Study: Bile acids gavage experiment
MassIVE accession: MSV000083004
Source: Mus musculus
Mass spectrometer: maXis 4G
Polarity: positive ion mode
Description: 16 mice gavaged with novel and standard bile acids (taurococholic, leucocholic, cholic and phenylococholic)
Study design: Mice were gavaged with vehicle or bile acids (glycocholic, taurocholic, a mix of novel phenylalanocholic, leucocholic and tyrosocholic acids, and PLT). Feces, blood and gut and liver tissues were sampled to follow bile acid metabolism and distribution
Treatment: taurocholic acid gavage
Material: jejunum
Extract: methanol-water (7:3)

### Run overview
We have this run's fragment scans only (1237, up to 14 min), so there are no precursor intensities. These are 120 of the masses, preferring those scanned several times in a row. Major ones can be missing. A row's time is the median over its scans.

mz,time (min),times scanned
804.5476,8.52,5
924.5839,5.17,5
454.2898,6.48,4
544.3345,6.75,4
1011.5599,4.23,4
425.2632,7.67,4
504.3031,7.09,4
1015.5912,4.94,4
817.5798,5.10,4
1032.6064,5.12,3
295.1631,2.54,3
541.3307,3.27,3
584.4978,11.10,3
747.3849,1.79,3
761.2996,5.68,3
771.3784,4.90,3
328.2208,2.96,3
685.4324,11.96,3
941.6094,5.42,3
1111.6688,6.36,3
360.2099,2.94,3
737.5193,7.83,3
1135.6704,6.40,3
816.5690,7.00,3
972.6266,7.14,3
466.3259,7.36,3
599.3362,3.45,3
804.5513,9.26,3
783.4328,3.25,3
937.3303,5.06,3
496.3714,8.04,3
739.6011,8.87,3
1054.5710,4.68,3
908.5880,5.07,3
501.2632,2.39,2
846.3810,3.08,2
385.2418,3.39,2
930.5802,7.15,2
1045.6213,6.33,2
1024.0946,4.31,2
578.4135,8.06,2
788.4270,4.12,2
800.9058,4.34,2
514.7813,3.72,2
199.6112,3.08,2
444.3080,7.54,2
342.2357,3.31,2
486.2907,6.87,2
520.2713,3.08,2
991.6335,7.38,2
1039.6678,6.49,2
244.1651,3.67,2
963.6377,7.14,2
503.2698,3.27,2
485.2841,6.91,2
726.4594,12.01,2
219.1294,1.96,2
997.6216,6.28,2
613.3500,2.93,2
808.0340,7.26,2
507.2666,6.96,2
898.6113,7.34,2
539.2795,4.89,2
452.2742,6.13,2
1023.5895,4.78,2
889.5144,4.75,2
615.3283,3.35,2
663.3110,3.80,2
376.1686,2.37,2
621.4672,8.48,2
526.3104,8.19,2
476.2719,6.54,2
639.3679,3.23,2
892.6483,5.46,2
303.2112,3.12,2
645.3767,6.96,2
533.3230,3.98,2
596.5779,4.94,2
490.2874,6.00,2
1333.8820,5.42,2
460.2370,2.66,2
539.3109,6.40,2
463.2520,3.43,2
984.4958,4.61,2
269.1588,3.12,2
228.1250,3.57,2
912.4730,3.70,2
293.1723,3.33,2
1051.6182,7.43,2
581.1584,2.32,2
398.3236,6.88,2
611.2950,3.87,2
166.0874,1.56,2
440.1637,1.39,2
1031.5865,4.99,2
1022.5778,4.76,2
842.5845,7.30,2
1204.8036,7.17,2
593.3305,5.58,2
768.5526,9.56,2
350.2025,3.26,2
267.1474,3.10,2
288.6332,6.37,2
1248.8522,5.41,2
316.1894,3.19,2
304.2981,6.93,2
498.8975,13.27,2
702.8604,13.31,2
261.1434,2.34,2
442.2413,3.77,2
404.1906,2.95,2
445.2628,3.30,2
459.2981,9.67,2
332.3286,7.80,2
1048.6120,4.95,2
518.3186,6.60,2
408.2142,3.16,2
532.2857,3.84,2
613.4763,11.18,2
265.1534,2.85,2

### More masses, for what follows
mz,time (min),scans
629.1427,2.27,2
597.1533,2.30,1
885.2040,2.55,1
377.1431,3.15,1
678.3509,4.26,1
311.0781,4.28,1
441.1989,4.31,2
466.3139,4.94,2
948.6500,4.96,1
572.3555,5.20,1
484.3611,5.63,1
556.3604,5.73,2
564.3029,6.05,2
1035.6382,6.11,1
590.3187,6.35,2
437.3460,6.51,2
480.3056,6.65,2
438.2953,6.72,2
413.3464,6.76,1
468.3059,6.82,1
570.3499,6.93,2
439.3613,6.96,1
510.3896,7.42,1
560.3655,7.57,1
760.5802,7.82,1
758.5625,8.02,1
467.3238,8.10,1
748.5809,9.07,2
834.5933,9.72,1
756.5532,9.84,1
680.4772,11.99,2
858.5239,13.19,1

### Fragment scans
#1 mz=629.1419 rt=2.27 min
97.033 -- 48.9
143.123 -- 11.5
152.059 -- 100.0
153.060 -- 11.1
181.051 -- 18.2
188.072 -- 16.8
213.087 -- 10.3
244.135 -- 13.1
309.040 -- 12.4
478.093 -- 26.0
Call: [M+H]+ of C20H25N10O12P; a weak lead is Nc1nc2c(ncn2C2OC(CO)C(OP(=O)(O)OC3C(CO)OC(n4cnc5c(=O)[nH]c(N)nc54)C3O)C2O)c(=O)[nH]1 or something close to it. (p = 0.50).
Peak formulas, by exact mass:
  188.072 = C11H10NO2+

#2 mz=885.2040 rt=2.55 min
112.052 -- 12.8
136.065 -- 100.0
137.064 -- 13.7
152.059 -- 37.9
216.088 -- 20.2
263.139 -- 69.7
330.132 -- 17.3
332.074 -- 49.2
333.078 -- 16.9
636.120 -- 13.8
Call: [M+H]+ of C30H38N12O16P2; a weak lead is Cc1cn(C2CC(OP(=O)(O)OCC3OC(n4cnc5c(N)ncnc54)CC3OP(=O)(O)OCC3OC(n4cnc5c(=O)[nH]c(N)nc54)CC3O)C(CO)O2)c(=O)[nH]c1=O or something close to it. (p = 0.50).
Structure candidates for C30H38N12O16P2 [M+H]+, most likely first:
  34% Cc1cn(C2CC(OP(=O)(O)OCC3OC(n4cnc5c(N)ncnc54)CC3OP(=O)(O)OCC3OC(n4cnc5c(=O)[nH]c(N)nc54)CC3O)C(CO)O2)c(=O)[nH]c1=O
  17% Cc1cn(C2CC(O)C(COP(=O)(O)OC3CC(n4cnc5c(=O)[nH]c(N)nc54)OC3COP(=O)(O)OC3CC(n4cnc5c(N)ncnc54)OC3CO)O2)c(=O)[nH]c1=O
  14% Cc1cn(C2CC(OP(=O)(O)OCC3OC(n4cnc5c(=O)[nH]c(N)nc54)CC3OP(=O)(O)OCC3OC(n4cnc5c(N)ncnc54)CC3O)C(CO)O2)c(=O)[nH]c1=O
  5% Cc1cn(C2CC(O)C(COP(=O)(O)OC3CC(n4cnc5c(N)ncnc54)OC3COP(=O)(O)OC3CC(n4cnc5c(=O)[nH]c(N)nc54)OC3CO)O2)c(=O)[nH]c1=O
  3% Cc1cn(C2CC(OP(=O)(O)OCC3OC(n4cnc5c(=O)[nH]c(N)nc54)CC3O)C(COP(=O)(O)OC3CC(n4cnc5c(N)ncnc54)OC3CO)O2)c(=O)[nH]c1=O
  27% other

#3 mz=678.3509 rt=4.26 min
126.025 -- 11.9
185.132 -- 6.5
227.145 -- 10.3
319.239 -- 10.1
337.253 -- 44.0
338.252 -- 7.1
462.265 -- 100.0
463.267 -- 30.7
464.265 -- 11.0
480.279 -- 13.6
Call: [M+H]+ of C32H55NO12S; a weak lead is CC(CCC(=O)NCCS(=O)(=O)O)C1CCC2C3C(O)CC4CC(OC5OC(CO)C(O)C(O)C5O)CCC4(C)C3CC(O)C12C or something close to it. (p = 0.52). Class: Steroids and steroid derivatives.
Peak formulas, by exact mass:
  185.132 = C14H17+
  337.253 = C24H33O+
  338.252 = C20H36NOS+
  464.265 = C25H38NO7+
Structure candidates for C32H55NO12S [M+H]+, most likely first:
  43% CC(CCC(=O)NCCS(=O)(=O)O)C1CCC2C3C(O)CC4CC(OC5OC(CO)C(O)C(O)C5O)CCC4(C)C3CC(O)C12C
  57% other

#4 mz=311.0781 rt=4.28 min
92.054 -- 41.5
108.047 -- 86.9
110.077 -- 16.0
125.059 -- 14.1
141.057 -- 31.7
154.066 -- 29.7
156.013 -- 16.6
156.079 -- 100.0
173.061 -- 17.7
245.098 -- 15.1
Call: Likely Sulfadimethoxine, COc1cc(NS(=O)(=O)c2ccc(N)cc2)nc(OC)n1 (C12H14N4O4S, [M+H]+).

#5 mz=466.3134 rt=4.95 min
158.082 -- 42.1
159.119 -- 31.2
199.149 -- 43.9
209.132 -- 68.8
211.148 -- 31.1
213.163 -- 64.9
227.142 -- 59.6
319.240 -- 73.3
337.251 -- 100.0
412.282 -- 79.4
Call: Level 2: glycocholic acid | C26H43NO6 | [M+H]+ | CC(CCC(=O)NCC(=O)O)C1CCC2C3C(O)CC4CC(O)CCC4(C)C3CC(O)C12C. Class: Lipids and lipid-like molecules / Steroids and steroid derivatives.
Peak formulas, by exact mass:
  158.082 = C7H12NO3+ from *C(C)CCC(=O)NCC(=O)O
  199.149 = C15H19+
  209.132 = C16H17+
  211.148 = C16H19+
  213.163 = C16H21+
  412.282 = C23H40O6+•

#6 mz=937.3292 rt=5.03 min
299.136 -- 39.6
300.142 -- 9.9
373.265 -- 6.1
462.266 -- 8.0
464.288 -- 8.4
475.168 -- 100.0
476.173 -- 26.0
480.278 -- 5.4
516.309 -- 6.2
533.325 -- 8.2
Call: [M+H]+ of C45H52N4O18; a weak lead is Bilirubin diglucuronide, C=CC1=C(C)C(=Cc2[nH]c(Cc3[nH]c(C=C4NC(=O)C(C)=C4C=C)c(C)c3CCC(=O)OC3OC(C(=O)O)C(O)C(O)C3O)c(CCC(=O)OC3OC(C(=O)O)C(O)C(O)C3O)c2C)NC1=O or something close to it. (p = 0.52). Class: Tetrapyrroles and derivatives.
Peak formulas, by exact mass:
  373.265 = C26H33N2+
Structure candidates for C45H52N4O18 [M+H]+, most likely first:
  30% Bilirubin diglucuronide, C=CC1=C(C)C(=Cc2[nH]c(Cc3[nH]c(C=C4NC(=O)C(C)=C4C=C)c(C)c3CCC(=O)OC3OC(C(=O)O)C(O)C(O)C3O)c(CCC(=O)OC3OC(C(=O)O)C(O)C(O)C3O)c2C)NC1=O
  4% C=CC1=C(C)C(OC(=O)C2OC(O)C(O)C(O)C2O)=NC1=Cc1[nH]c(Cc2[nH]c(C=C3N=C(OC(=O)C4OC(O)C(O)C(O)C4O)C(C=C)=C3C)c(C)c2CCC(=O)O)c(CCC(=O)O)c1C
  66% other

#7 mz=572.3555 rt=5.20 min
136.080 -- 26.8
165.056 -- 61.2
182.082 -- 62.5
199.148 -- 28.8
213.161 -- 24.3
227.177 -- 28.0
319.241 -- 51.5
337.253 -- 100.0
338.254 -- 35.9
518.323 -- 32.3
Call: Tyr-CA, CC(CCC(=O)NC(Cc1ccc(O)cc1)C(=O)O)C1CCC2C3C(O)CC4CC(O)CCC4(C)C3CC(O)C12C or a close isomer (C33H49NO7, [M+H]+). (p = 0.92).
Peak formulas, by exact mass:
  182.082 = C9H12NO3+
  199.148 = C15H19+
  319.241 = C24H31+
  337.253 = C24H33O+
  518.323 = C30H46O7+•
Structure candidates for C33H49NO7 [M+H]+, most likely first:
  40% Tyr-CA, CC(CCC(=O)NC(Cc1ccc(O)cc1)C(=O)O)C1CCC2C3C(O)CC4CC(O)CCC4(C)C3CC(O)C12C
  3% CC(CCC(=O)NC(Cc1ccc(O)cc1)C(=O)O)C1C(O)CC2C3C(O)CC4CC(O)CCC4(C)C3CCC21C (in silico)
  57% other

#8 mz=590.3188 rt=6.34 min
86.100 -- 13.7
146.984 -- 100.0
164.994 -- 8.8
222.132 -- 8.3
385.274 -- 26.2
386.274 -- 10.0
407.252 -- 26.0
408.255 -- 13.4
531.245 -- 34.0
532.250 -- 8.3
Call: A weak lead: LPC 22:6, C30H50NO7P, [M+Na]+. (p = 0.64).
Peak formulas, by exact mass:
  146.984 = C4H4O4P+
  385.274 = C25H37O3+

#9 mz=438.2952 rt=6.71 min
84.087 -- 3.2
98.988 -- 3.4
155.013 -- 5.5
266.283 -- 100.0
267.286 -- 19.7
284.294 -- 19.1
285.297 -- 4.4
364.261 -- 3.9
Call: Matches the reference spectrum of LPE O-16:1: C21H44NO6P, ion [M+H]+. (ether lysophosphatidylethanolamine).
Peak formulas, by exact mass:
  266.283 = C18H36N+
  284.294 = C18H38NO+
  364.261 = C18H39NO4P+ (C3H6O2 lost)

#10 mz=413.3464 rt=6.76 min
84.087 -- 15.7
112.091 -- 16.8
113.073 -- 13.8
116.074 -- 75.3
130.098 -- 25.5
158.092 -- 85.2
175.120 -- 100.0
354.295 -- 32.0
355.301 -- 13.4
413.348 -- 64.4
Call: Likely C16:0 N-Acyl Arginine, CCCCCCCCCCCCCCCC(=O)NC(CCCN=C(N)N)C(=O)O or a close isomer (C22H44N4O3, [M+H]+). (p = 0.71). Class: Carboxylic acids and derivatives. A better scan would help confirm this.
Peak formulas, by exact mass:
  130.098 = C5H12N3O+
  158.092 = C6H12N3O2+
  413.348 = C22H45N4O3+ precursor
Structure candidates for C22H44N4O3 [M+H]+, most likely first:
  22% C16:0 N-Acyl Arginine, CCCCCCCCCCCCCCCC(=O)NC(CCCN=C(N)N)C(=O)O
  78% other

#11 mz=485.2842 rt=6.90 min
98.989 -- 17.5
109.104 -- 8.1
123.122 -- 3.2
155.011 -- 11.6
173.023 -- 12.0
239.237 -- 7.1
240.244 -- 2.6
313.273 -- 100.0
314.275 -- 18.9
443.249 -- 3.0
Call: A weak lead: LPG 16:0, C22H45O9P, [M+H]+. A better scan would help confirm this. (p = 0.69).
Peak formulas, by exact mass:
  155.011 = C3H8O5P+
  239.237 = C16H31O+
  313.273 = C19H37O3+

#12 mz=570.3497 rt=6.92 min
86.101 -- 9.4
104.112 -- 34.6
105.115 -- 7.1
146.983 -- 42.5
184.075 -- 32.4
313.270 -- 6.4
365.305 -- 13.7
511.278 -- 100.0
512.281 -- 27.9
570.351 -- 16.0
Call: A weak lead: LPC 20:2, C28H54NO7P, [M+Na]+. (p = 0.52).
Peak formulas, by exact mass:
  184.075 = C12H10NO+
  365.305 = C23H41O3+
  511.278 = C25H45NaO7P+ (C3H9N lost)
  570.351 = C28H54NNaO7P+ precursor

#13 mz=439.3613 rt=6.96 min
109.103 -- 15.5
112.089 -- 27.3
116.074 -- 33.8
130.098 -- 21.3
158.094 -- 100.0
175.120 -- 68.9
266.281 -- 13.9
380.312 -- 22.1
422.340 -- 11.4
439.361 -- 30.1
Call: A weak lead: FA 18:1 amide of arginine, C24H46N4O3, [M+H]+. A better scan would help confirm this. (p = 0.54).
Peak formulas, by exact mass:
  130.098 = C5H12N3O+
  422.340 = C24H44N3O3+ (NH3 lost)
  439.361 = C24H47N4O3+ precursor

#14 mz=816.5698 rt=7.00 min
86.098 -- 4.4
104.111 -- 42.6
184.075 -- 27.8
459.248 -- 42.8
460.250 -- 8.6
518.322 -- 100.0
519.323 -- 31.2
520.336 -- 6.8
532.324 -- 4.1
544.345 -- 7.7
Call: Probably PC 36:3;O2, C44H82NO10P, as [M+H]+. A better scan would help confirm this. (p = 0.71).
Peak formulas, by exact mass:
  184.075 = C12H10NO+
  532.324 = C23H51NO10P+

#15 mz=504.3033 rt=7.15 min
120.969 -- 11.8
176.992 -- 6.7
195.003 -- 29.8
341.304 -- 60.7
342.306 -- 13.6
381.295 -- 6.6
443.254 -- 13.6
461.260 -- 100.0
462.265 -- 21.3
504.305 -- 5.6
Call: C23H48NO7P, seen as [M+Na]+: LPE 18:0. Compound class: lysophosphatidylethanolamine.
Peak formulas, by exact mass:
  120.969 = C2H2O4P+
  176.992 = C3H7NaO5P+
  195.003 = C3H9NaO6P+
  341.304 = C21H41O3+
  443.254 = C21H41NaO6P+ (C2H7NO lost)
  504.305 = C23H48NNaO7P+ precursor

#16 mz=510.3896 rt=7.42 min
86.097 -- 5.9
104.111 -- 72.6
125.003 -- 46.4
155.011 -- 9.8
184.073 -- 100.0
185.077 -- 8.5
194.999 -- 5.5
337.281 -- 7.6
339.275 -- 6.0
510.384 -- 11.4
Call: Probably LPC O-18:0, C26H56NO6P, as [M+H]+. (p = 0.75).
Peak formulas, by exact mass:
  86.097 = C5H12N+
  155.011 = C3H8O5P+
  184.073 = C5H15NO4P+

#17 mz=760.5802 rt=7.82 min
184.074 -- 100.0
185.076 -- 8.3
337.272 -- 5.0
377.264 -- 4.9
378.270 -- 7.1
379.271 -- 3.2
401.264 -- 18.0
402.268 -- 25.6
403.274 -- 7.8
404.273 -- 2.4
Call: Level 3: PC 34:1 | C42H82NO8P | [M+H]+.
Peak formulas, by exact mass:
  184.074 = C5H15NO4P+

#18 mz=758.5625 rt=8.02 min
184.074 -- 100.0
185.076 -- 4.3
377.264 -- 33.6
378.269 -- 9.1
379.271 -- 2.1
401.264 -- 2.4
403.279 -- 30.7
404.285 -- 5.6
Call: Level 3: PC 34:2 | C42H80NO8P | [M+H]+.
Peak formulas, by exact mass:
  184.074 = C5H15NO4P+

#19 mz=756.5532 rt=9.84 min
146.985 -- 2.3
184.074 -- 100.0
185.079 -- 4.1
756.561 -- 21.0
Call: Probably PC 34:3, C42H78NO8P, as [M+H]+. A better scan would help confirm this. (p = 0.80).
Peak formulas, by exact mass:
  184.074 = C5H15NO4P+
  756.561 = C42H79NO8P+ precursor

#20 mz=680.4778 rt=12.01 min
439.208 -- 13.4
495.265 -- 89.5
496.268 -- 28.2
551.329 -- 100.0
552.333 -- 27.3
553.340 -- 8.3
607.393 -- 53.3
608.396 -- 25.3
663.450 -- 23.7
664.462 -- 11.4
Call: Likely Tris(2,4-di-tert-butylphenyl)phosphate, CC(C)(C)c1ccc(OP(=O)(Oc2ccc(C(C)(C)C)cc2C(C)(C)C)Oc2ccc(C(C)(C)C)cc2C(C)(C)C)c(C(C)(C)C)c1 (C42H63O4P, [M+NH4]+). (p = 0.80). Class: Organic phosphoric acids and derivatives.
Peak formulas, by exact mass:
  495.265 = C30H40O4P+
  551.329 = C34H48O4P+
  607.393 = C38H56O4P+ (C4H11N lost)
  664.462 = C42H65O4P+•
Structure candidates for C42H63O4P [M+NH4]+, most likely first:
  80% Tris(2,4-di-tert-butylphenyl)phosphate, CC(C)(C)c1ccc(OP(=O)(Oc2ccc(C(C)(C)C)cc2C(C)(C)C)Oc2ccc(C(C)(C)C)cc2C(C)(C)C)c(C(C)(C)C)c1
  20% other

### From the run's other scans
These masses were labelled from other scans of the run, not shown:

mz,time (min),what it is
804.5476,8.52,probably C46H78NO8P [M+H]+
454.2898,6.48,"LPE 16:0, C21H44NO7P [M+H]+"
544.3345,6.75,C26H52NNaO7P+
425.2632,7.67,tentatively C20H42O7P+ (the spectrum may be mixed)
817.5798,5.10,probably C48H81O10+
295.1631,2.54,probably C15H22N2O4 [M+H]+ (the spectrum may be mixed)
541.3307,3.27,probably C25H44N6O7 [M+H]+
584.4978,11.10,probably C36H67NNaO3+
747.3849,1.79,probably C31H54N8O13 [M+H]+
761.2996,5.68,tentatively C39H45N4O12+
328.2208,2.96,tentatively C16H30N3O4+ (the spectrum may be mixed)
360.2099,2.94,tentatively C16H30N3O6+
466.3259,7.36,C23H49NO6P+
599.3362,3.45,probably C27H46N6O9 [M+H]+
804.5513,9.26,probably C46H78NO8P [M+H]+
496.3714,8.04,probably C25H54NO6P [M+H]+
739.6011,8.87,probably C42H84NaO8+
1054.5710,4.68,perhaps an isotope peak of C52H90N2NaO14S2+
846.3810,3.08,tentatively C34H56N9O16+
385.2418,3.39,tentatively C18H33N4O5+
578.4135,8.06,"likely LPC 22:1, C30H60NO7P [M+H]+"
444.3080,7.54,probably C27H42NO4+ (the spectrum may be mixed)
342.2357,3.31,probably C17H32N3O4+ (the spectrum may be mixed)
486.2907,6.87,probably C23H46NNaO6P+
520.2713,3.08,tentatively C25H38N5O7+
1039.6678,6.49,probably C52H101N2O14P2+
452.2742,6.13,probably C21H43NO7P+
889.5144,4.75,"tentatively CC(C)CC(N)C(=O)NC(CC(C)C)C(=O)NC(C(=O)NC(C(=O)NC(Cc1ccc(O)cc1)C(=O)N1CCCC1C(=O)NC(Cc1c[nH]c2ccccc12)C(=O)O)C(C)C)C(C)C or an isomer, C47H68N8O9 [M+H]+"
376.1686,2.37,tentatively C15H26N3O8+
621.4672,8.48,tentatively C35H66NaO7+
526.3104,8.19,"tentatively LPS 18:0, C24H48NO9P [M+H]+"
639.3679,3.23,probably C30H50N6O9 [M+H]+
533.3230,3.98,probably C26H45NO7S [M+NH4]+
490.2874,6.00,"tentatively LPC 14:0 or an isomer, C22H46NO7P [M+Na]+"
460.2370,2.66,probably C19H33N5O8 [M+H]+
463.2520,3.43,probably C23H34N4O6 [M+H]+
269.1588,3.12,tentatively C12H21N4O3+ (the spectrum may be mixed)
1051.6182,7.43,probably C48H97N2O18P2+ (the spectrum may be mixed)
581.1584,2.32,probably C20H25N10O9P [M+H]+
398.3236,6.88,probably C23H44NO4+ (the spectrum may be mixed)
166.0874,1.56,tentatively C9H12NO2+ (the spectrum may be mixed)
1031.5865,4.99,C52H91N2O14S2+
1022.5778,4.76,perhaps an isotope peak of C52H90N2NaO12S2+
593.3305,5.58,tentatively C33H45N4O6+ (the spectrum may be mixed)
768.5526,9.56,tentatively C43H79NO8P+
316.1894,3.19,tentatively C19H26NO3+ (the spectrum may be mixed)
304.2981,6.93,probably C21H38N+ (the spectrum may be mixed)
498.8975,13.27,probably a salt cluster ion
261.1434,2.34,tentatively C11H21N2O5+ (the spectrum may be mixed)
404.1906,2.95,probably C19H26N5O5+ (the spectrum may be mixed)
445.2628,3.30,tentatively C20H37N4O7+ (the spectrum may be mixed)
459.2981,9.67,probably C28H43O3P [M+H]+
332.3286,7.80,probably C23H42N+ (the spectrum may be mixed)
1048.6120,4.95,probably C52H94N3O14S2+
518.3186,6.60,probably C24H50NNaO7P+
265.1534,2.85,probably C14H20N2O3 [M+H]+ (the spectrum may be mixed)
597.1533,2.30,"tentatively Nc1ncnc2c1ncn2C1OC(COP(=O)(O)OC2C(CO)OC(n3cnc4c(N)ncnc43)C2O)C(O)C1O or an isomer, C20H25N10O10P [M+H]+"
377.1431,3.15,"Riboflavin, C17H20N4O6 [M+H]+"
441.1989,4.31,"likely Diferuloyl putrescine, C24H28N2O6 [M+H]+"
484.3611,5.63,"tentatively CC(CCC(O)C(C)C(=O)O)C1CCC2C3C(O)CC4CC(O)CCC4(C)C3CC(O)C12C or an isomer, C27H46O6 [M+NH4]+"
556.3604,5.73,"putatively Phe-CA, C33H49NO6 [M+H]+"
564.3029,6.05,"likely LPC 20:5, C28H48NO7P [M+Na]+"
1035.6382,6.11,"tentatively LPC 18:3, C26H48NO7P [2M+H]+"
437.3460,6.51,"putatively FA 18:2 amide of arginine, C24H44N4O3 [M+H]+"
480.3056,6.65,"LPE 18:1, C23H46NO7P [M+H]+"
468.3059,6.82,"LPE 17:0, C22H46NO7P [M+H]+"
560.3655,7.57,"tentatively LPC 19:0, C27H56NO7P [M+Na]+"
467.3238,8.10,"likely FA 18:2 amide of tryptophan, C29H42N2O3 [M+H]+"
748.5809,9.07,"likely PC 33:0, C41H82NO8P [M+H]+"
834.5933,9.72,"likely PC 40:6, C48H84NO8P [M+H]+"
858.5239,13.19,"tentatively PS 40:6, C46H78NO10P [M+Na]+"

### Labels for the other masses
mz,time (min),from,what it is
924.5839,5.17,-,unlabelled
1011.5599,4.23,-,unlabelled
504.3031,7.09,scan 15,"putatively LPE 18:0, C23H48NO7P [M+Na]+"
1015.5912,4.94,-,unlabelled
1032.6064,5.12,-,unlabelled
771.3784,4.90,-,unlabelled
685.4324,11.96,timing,"probably [M+Na]+ of the molecule that gives 680.4772 (likely Tris(2,4-di-tert-butylphenyl)phosphate), usually a lab contaminant"
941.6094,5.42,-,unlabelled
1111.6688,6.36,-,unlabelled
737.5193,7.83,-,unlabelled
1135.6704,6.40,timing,probably [2M+H]+ of the molecule that gives 590.3187 (tentatively LPC 22:6)
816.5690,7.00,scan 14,"likely PC 36:3;O2, C44H82NO10P [M+H]+"
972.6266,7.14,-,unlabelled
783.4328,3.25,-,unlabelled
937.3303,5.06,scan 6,"tentatively Bilirubin diglucuronide or an isomer, C45H52N4O18 [M+H]+"
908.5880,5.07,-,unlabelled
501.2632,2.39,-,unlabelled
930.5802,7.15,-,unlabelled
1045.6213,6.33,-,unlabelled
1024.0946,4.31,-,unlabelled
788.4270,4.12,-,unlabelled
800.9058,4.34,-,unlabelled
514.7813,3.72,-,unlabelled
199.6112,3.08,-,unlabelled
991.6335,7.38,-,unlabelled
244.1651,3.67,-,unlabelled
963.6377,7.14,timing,probably [2M+H]+ of the molecule that gives 504.3031 (putatively LPE 18:0)
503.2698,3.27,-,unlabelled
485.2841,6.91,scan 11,"tentatively LPG 16:0, C22H45O9P [M+H]+"
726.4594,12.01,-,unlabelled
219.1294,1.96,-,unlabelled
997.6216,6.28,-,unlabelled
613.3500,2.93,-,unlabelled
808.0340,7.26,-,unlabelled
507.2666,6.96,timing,probably [M+Na]+ of the molecule that gives 485.2841 (tentatively LPG 16:0)
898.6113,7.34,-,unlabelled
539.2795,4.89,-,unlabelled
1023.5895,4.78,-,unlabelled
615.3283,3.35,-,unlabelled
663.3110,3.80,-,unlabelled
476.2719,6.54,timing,probably [M+Na]+ of the molecule that gives 454.2898 (LPE 16:0)
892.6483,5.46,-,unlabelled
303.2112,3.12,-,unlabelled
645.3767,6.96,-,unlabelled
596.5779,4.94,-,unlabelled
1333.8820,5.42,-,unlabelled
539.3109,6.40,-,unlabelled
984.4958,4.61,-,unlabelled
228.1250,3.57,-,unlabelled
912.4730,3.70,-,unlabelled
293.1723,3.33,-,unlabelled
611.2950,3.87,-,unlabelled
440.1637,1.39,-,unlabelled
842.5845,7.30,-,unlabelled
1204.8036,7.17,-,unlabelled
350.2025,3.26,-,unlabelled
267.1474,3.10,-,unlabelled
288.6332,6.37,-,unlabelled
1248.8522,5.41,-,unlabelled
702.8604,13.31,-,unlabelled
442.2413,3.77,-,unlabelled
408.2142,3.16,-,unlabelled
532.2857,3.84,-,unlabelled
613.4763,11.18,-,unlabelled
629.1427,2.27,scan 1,"tentatively Nc1nc2c(ncn2C2OC(CO)C(OP(=O)(O)OC3C(CO)OC(n4cnc5c(=O)[nH]c(N)nc54)C3O)C2O)c(=O)[nH]1 or an isomer, C20H25N10O12P [M+H]+"
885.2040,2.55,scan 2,"tentatively Cc1cn(C2CC(OP(=O)(O)OCC3OC(n4cnc5c(N)ncnc54)CC3OP(=O)(O)OCC3OC(n4cnc5c(=O)[nH]c(N)nc54)CC3O)C(CO)O2)c(=O)[nH]c1=O or an isomer, C30H38N12O16P2 [M+H]+"
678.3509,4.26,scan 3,"tentatively CC(CCC(=O)NCCS(=O)(=O)O)C1CCC2C3C(O)CC4CC(OC5OC(CO)C(O)C(O)C5O)CCC4(C)C3CC(O)C12C or an isomer, C32H55NO12S [M+H]+"
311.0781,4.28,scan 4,"likely Sulfadimethoxine, C12H14N4O4S [M+H]+, often an added standard"
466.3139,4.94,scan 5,"putatively glycocholic acid, C26H43NO6 [M+H]+"
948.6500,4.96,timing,probably [2M+NH4]+ of the molecule that gives 466.3139 (putatively glycocholic acid)
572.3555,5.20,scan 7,"Tyr-CA or an isomer, C33H49NO7 [M+H]+"
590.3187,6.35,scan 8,"tentatively LPC 22:6, C30H50NO7P [M+Na]+"
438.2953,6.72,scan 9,"putatively LPE O-16:1, C21H44NO6P [M+H]+"
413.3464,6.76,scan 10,"likely C16:0 N-Acyl Arginine or an isomer, C22H44N4O3 [M+H]+"
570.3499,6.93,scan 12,"tentatively LPC 20:2, C28H54NO7P [M+Na]+"
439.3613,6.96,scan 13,"tentatively FA 18:1 amide of arginine, C24H46N4O3 [M+H]+"
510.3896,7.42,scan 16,"likely LPC O-18:0, C26H56NO6P [M+H]+"
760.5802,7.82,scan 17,"PC 34:1, C42H82NO8P [M+H]+"
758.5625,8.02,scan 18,"PC 34:2, C42H80NO8P [M+H]+"
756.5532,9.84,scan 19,"likely PC 34:3, C42H78NO8P [M+H]+"
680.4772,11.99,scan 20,"likely Tris(2,4-di-tert-butylphenyl)phosphate, C42H63O4P [M+NH4]+, usually a lab contaminant"

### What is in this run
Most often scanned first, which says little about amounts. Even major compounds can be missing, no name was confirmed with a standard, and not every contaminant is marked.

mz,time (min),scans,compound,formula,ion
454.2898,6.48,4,LPE 16:0,C21H44NO7P,[M+H]+
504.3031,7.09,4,putatively LPE 18:0,C23H48NO7P,[M+Na]+
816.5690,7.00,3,likely PC 36:3;O2,C44H82NO10P,[M+H]+
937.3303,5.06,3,tentatively Bilirubin diglucuronide or an isomer,C45H52N4O18,[M+H]+
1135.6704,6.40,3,tentatively LPC 22:6,C30H50NO7P,probably [2M+H]+
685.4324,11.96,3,"likely Tris(2,4-di-tert-butylphenyl)phosphate, usually a lab contaminant",C42H63O4P,probably [M+Na]+
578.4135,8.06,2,likely LPC 22:1,C30H60NO7P,[M+H]+
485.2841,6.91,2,tentatively LPG 16:0,C22H45O9P,[M+H]+
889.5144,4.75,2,tentatively CC(C)CC(N)C(=O)NC(CC(C)C)C(=O)NC(C(=O)NC(C(=O)NC(Cc1ccc(O)cc1)C(=O)N1CCCC1C(=O)NC(Cc1c[nH]c2ccccc12)C(=O)O)C(C)C)C(C)C or an isomer,C47H68N8O9,[M+H]+
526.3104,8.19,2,tentatively LPS 18:0,C24H48NO9P,[M+H]+
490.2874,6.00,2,tentatively LPC 14:0 or an isomer,C22H46NO7P,[M+Na]+
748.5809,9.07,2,likely PC 33:0,C41H82NO8P,[M+H]+
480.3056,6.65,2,LPE 18:1,C23H46NO7P,[M+H]+
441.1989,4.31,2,likely Diferuloyl putrescine,C24H28N2O6,[M+H]+
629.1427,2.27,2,tentatively Nc1nc2c(ncn2C2OC(CO)C(OP(=O)(O)OC3C(CO)OC(n4cnc5c(=O)[nH]c(N)nc54)C3O)C2O)c(=O)[nH]1 or an isomer,C20H25N10O12P,[M+H]+
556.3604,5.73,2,putatively Phe-CA,C33H49NO6,[M+H]+
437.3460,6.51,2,putatively FA 18:2 amide of arginine,C24H44N4O3,[M+H]+
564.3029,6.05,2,likely LPC 20:5,C28H48NO7P,[M+Na]+
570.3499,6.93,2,tentatively LPC 20:2,C28H54NO7P,[M+Na]+
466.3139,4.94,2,putatively glycocholic acid,C26H43NO6,[M+H]+
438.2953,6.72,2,putatively LPE O-16:1,C21H44NO6P,[M+H]+
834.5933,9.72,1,likely PC 40:6,C48H84NO8P,[M+H]+
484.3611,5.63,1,tentatively CC(CCC(O)C(C)C(=O)O)C1CCC2C3C(O)CC4CC(O)CCC4(C)C3CC(O)C12C or an isomer,C27H46O6,[M+NH4]+
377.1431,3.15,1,Riboflavin,C17H20N4O6,[M+H]+
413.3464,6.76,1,likely C16:0 N-Acyl Arginine or an isomer,C22H44N4O3,[M+H]+
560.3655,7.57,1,tentatively LPC 19:0,C27H56NO7P,[M+Na]+
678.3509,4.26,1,tentatively CC(CCC(=O)NCCS(=O)(=O)O)C1CCC2C3C(O)CC4CC(OC5OC(CO)C(O)C(O)C5O)CCC4(C)C3CC(O)C12C or an isomer,C32H55NO12S,[M+H]+
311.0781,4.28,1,"likely Sulfadimethoxine, often an added standard",C12H14N4O4S,[M+H]+
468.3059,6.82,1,LPE 17:0,C22H46NO7P,[M+H]+
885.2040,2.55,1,tentatively Cc1cn(C2CC(OP(=O)(O)OCC3OC(n4cnc5c(N)ncnc54)CC3OP(=O)(O)OCC3OC(n4cnc5c(=O)[nH]c(N)nc54)CC3O)C(CO)O2)c(=O)[nH]c1=O or an isomer,C30H38N12O16P2,[M+H]+
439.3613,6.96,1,tentatively FA 18:1 amide of arginine,C24H46N4O3,[M+H]+
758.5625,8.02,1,PC 34:2,C42H80NO8P,[M+H]+
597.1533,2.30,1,tentatively Nc1ncnc2c1ncn2C1OC(COP(=O)(O)OC2C(CO)OC(n3cnc4c(N)ncnc43)C2O)C(O)C1O or an isomer,C20H25N10O10P,[M+H]+
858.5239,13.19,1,tentatively PS 40:6,C46H78NO10P,[M+Na]+
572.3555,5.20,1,Tyr-CA or an isomer,C33H49NO7,[M+H]+
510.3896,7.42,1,likely LPC O-18:0,C26H56NO6P,[M+H]+
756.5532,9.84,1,likely PC 34:3,C42H78NO8P,[M+H]+
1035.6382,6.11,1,tentatively LPC 18:3,C26H48NO7P,[2M+H]+
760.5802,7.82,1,PC 34:1,C42H82NO8P,[M+H]+
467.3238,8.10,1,likely FA 18:2 amide of tryptophan,C29H42N2O3,[M+H]+